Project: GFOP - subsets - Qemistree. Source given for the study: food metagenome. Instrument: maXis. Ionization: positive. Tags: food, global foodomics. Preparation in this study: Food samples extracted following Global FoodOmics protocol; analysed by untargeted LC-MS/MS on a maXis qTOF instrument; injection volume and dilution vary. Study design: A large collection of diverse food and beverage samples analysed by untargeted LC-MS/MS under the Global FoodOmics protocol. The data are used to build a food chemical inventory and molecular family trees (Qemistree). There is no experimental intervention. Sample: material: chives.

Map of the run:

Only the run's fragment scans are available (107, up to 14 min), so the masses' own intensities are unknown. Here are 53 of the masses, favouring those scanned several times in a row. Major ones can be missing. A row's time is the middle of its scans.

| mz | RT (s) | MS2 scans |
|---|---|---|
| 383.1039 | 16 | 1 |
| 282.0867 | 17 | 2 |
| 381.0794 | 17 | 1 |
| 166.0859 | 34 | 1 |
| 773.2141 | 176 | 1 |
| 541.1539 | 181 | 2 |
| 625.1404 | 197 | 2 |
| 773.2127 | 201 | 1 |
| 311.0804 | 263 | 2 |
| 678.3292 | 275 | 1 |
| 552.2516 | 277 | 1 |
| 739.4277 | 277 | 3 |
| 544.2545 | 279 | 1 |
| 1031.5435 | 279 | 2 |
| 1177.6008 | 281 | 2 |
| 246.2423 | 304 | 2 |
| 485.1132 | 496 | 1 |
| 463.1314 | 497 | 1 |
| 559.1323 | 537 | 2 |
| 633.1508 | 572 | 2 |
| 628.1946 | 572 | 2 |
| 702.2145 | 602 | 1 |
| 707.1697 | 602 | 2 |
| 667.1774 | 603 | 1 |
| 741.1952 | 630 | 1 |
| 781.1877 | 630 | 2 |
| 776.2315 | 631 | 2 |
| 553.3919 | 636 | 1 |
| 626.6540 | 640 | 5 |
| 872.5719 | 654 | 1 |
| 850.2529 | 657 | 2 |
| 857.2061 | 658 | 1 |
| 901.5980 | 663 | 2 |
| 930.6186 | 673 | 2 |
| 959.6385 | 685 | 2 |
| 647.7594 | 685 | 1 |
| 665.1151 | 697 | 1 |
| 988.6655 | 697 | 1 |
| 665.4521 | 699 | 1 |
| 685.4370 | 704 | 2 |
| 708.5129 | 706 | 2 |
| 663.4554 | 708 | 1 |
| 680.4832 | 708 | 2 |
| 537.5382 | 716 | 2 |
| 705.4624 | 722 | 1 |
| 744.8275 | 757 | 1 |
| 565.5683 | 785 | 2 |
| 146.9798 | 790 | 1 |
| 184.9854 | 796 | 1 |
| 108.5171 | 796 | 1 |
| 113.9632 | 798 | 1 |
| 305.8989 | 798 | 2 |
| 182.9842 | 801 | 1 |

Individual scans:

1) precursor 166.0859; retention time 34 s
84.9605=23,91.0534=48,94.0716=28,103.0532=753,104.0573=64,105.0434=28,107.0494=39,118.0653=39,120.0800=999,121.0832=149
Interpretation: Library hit: Phenylalanine; C9H11NO2; [M+H]+; NC(Cc1ccccc1)C(=O)O. Belongs to Carboxylic acids and derivatives.
Annotated peaks:
  m/z 91.0534 C7H7+ benzyl/tropylium
  m/z 103.0532 C8H7+ (CH5NO2 lost)
  m/z 107.0494 C7H7O+ (C2H5NO lost)
  m/z 118.0653 C8H8N+ (CH4O2 lost)
  m/z 120.0800 C8H10N+ phenylalanine immonium

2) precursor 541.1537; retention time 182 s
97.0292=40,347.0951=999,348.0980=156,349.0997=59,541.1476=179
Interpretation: Ion C22H30NaO14+, likely [M+Na]+ of C22H30O14; structure open. Estimated probability 0.99.
Annotated peaks:
  m/z 97.0292 C5H5O2+
  m/z 541.1476 precursor

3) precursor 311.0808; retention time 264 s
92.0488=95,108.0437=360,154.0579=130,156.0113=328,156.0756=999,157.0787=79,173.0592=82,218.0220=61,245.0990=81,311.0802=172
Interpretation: Likely Sulfadimethoxine, COc1cc(NS(=O)(=O)c2ccc(N)cc2)nc(OC)n1 (C12H14N4O4S, [M+H]+).

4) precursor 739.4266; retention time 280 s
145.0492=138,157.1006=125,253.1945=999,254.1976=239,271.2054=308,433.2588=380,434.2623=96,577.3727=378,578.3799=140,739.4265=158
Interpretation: [M+H-H2O]+ of C39H64O14; a weak lead is CC(CCC1(O)OC2CC3C4CC=C5CC(OC6OC(CO)C(O)C(O)C6O)CCC5(C)C4CCC3(C)C2C1C)COC1OC(CO)C(O)C(O)C1O or something close to it. Estimated probability 0.51. Class: Steroids and steroid derivatives.
Possible structures (probability):
  CC(CCC1(O)OC2CC3C4CC=C5CC(OC6OC(CO)C(O)C(O)C6O)CCC5(C)C4CCC3(C)C2C1C)COC1OC(CO)C(O)C(O)C1O as [M+H-H2O]+ (13%)
  Funkioside C, CC1CCC2(OC1)OC1CC3C4CC=C5CC(OC6OC(CO)C(OC7OC(CO)C(O)C(O)C7O)C(O)C6O)CCC5(C)C4CCC3(C)C1C2C as [M+H]+ (13%)
  Melongoside F, CC1CCC2(OC1)OC1CC3C4CC=C5CC(OC6OC(CO)C(O)C(O)C6OC6OC(CO)C(O)C(O)C6O)CCC5(C)C4CCC3(C)C1C2C as [M+H]+ (7%)
  CC1CCC2(OC1)OC1CC3C4CC=C5CC(OC6OC(CO)C(O)C(OC7OC(CO)C(O)C(O)C7O)C6O)CCC5(C)C4CCC3(C)C1C2C as [M+H]+ (4%)
  other (63%)
Annotated peaks:
  m/z 145.0492 C6H9O4+
  m/z 157.1006 C12H13+
  m/z 253.1945 C19H25+
  m/z 271.2054 C19H27O+
  m/z 433.2588 C25H37O6+
  m/z 577.3727 C33H53O8+
  m/z 578.3799 C33H54O8+•
  m/z 739.4265 precursor

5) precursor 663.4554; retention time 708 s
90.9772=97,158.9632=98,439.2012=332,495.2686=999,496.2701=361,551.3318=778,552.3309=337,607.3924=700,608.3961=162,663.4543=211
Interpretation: Putatively Tris(2,4-di-tert-butylphenyl)phosphate (C42H63O4P, [M+H]+): c1(OP(=O)(Oc2ccc(C(C)(C)C)cc2C(C)(C)C)Oc2ccc(C(C)(C)C)cc2C(C)(C)C)ccc(C(C)(C)C)cc1C(C)(C)C. Compound class: Organic acids and derivatives > Organic phosphoric acids and derivatives.
Annotated peaks:
  m/z 439.2012 C26H32O4P+
  m/z 495.2686 C30H40O4P+
  m/z 551.3318 C34H48O4P+
  m/z 607.3924 C38H56O4P+ (C4H8 lost)
  m/z 663.4543 precursor

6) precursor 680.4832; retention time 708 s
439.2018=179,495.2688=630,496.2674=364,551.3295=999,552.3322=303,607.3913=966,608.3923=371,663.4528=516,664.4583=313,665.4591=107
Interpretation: Comes out with scan 5, and together they fit one molecule, C42H63O4P, as [M+H]+ there and [M+NH4]+ here. Likely Tris(2,4-di-tert-butylphenyl)phosphate, CC(C)(C)c1ccc(OP(=O)(Oc2ccc(C(C)(C)C)cc2C(C)(C)C)Oc2ccc(C(C)(C)C)cc2C(C)(C)C)c(C(C)(C)C)c1 (C42H63O4P, [M+NH4]+). Estimated probability 0.80. Class: Organic phosphoric acids and derivatives.
Possible structures for C42H63O4P [M+NH4]+ (probability):
  Tris(2,4-di-tert-butylphenyl)phosphate, CC(C)(C)c1ccc(OP(=O)(Oc2ccc(C(C)(C)C)cc2C(C)(C)C)Oc2ccc(C(C)(C)C)cc2C(C)(C)C)c(C(C)(C)C)c1 (80%)
  other (20%)
Annotated peaks:
  m/z 439.2018 C26H32O4P+
  m/z 495.2688 C30H40O4P+
  m/z 551.3295 C34H48O4P+
  m/z 607.3913 C38H56O4P+ (C4H11N lost)
  m/z 663.4528 C42H64O4P+ (NH3 lost)
  m/z 664.4583 C42H65O4P+•

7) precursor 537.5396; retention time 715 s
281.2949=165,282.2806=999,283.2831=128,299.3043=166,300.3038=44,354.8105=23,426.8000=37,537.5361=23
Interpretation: Ion C34H69N2O2+, likely [M+H]+ of C34H68N2O2; structure open. Estimated probability 0.97. Class: Fatty Acyls.
Possible structures for C34H68N2O2 [M+H]+ (probability):
  N-[2-(hexadecanoylamino)ethyl]hexadecanamide, CCCCCCCCCCCCCCCC(=O)NCCNC(=O)CCCCCCCCCCCCCCC (57%)
  other (43%)
Annotated peaks:
  m/z 281.2949 C18H37N2+
  m/z 282.2806 C18H36NO+
  m/z 299.3043 C18H39N2O+
  m/z 537.5361 precursor

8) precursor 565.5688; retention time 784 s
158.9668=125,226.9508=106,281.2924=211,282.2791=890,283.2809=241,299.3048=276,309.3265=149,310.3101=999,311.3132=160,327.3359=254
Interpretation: [M+H]+ of C36H72N2O2; a weak lead is N-[2-(hexadecanoylamino)ethyl]octadecanamide, CCCCCCCCCCCCCCCCCC(=O)NCCNC(=O)CCCCCCCCCCCCCCC or something close to it. Estimated probability 0.63. Class: Fatty Acyls.
Annotated peaks:
  m/z 282.2791 C18H36NO+
  m/z 299.3048 C18H39N2O+
  m/z 309.3265 C20H41N2+
  m/z 310.3101 C20H40NO+
  m/z 327.3359 C20H43N2O+

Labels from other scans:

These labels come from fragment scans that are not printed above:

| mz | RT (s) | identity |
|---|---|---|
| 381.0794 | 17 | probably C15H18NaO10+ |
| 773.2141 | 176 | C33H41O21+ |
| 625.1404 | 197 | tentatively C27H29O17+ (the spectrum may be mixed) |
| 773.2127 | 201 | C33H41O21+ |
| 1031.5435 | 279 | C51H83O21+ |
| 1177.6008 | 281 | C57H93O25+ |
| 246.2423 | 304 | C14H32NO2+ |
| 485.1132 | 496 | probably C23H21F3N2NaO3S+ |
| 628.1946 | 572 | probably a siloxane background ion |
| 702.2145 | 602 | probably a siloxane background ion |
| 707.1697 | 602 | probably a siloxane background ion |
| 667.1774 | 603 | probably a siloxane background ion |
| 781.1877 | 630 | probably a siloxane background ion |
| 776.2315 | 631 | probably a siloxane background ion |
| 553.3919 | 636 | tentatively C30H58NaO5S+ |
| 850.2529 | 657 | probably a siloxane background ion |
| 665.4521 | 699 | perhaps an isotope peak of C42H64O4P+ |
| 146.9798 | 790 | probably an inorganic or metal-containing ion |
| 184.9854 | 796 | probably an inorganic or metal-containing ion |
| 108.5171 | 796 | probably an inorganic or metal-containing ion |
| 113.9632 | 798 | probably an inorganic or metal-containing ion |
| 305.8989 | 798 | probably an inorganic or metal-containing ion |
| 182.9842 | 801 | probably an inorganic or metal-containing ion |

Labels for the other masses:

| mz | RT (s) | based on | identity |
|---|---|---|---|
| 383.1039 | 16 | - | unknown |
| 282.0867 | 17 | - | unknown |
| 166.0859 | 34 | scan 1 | putatively Phenylalanine, C9H11NO2 [M+H]+ |
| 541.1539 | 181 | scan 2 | probably C22H30O14 [M+Na]+ |
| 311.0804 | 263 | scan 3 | likely Sulfadimethoxine, C12H14N4O4S [M+H]+, often an added standard |
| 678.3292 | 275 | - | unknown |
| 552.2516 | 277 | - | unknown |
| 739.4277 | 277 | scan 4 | tentatively CC(CCC1(O)OC2CC3C4CC=C5CC(OC6OC(CO)C(O)C(O)C6O)CCC5(C)C4CCC3(C)C2C1C)COC1OC(CO)C(O)C(O)C1O or an isomer, C39H64O14 [M+H-H2O]+ |
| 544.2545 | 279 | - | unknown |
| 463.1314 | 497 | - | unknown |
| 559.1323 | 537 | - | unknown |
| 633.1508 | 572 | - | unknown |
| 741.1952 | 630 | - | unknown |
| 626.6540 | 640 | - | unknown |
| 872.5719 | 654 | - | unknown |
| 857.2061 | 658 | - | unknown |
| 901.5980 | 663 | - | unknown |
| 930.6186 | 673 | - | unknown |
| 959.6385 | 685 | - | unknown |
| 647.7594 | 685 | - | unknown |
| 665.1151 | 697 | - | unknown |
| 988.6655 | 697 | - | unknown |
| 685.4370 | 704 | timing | probably [M+Na]+ of the molecule that gives 663.4554 (putatively Tris(2,4-di-tert-butylphenyl)phosphate), usually a lab contaminant |
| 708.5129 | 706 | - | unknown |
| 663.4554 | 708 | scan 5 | putatively Tris(2,4-di-tert-butylphenyl)phosphate, C42H63O4P [M+H]+, usually a lab contaminant |
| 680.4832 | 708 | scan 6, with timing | probably [M+NH4]+ of the molecule that gives 663.4554 (putatively Tris(2,4-di-tert-butylphenyl)phosphate), usually a lab contaminant |
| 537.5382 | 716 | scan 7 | probably C34H68N2O2 [M+H]+ |
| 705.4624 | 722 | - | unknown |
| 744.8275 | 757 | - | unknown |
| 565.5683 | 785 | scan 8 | tentatively N-[2-(hexadecanoylamino)ethyl]octadecanamide or an isomer, C36H72N2O2 [M+H]+, usually a lab contaminant |

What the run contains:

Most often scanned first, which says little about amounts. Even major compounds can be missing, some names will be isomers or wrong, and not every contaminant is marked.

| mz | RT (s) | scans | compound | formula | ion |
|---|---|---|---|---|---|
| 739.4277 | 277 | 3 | tentatively CC(CCC1(O)OC2CC3C4CC=C5CC(OC6OC(CO)C(O)C(O)C6O)CCC5(C)C4CCC3(C)C2C1C)COC1OC(CO)C(O)C(O)C1O or an isomer | C39H64O14 | [M+H-H2O]+ |
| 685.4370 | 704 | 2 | putatively Tris(2,4-di-tert-butylphenyl)phosphate, usually a lab contaminant | C42H63O4P | probably [M+Na]+ |
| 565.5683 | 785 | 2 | tentatively N-[2-(hexadecanoylamino)ethyl]octadecanamide or an isomer, usually a lab contaminant | C36H72N2O2 | [M+H]+ |
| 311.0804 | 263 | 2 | likely Sulfadimethoxine, often an added standard | C12H14N4O4S | [M+H]+ |
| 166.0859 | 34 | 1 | putatively Phenylalanine | C9H11NO2 | [M+H]+ |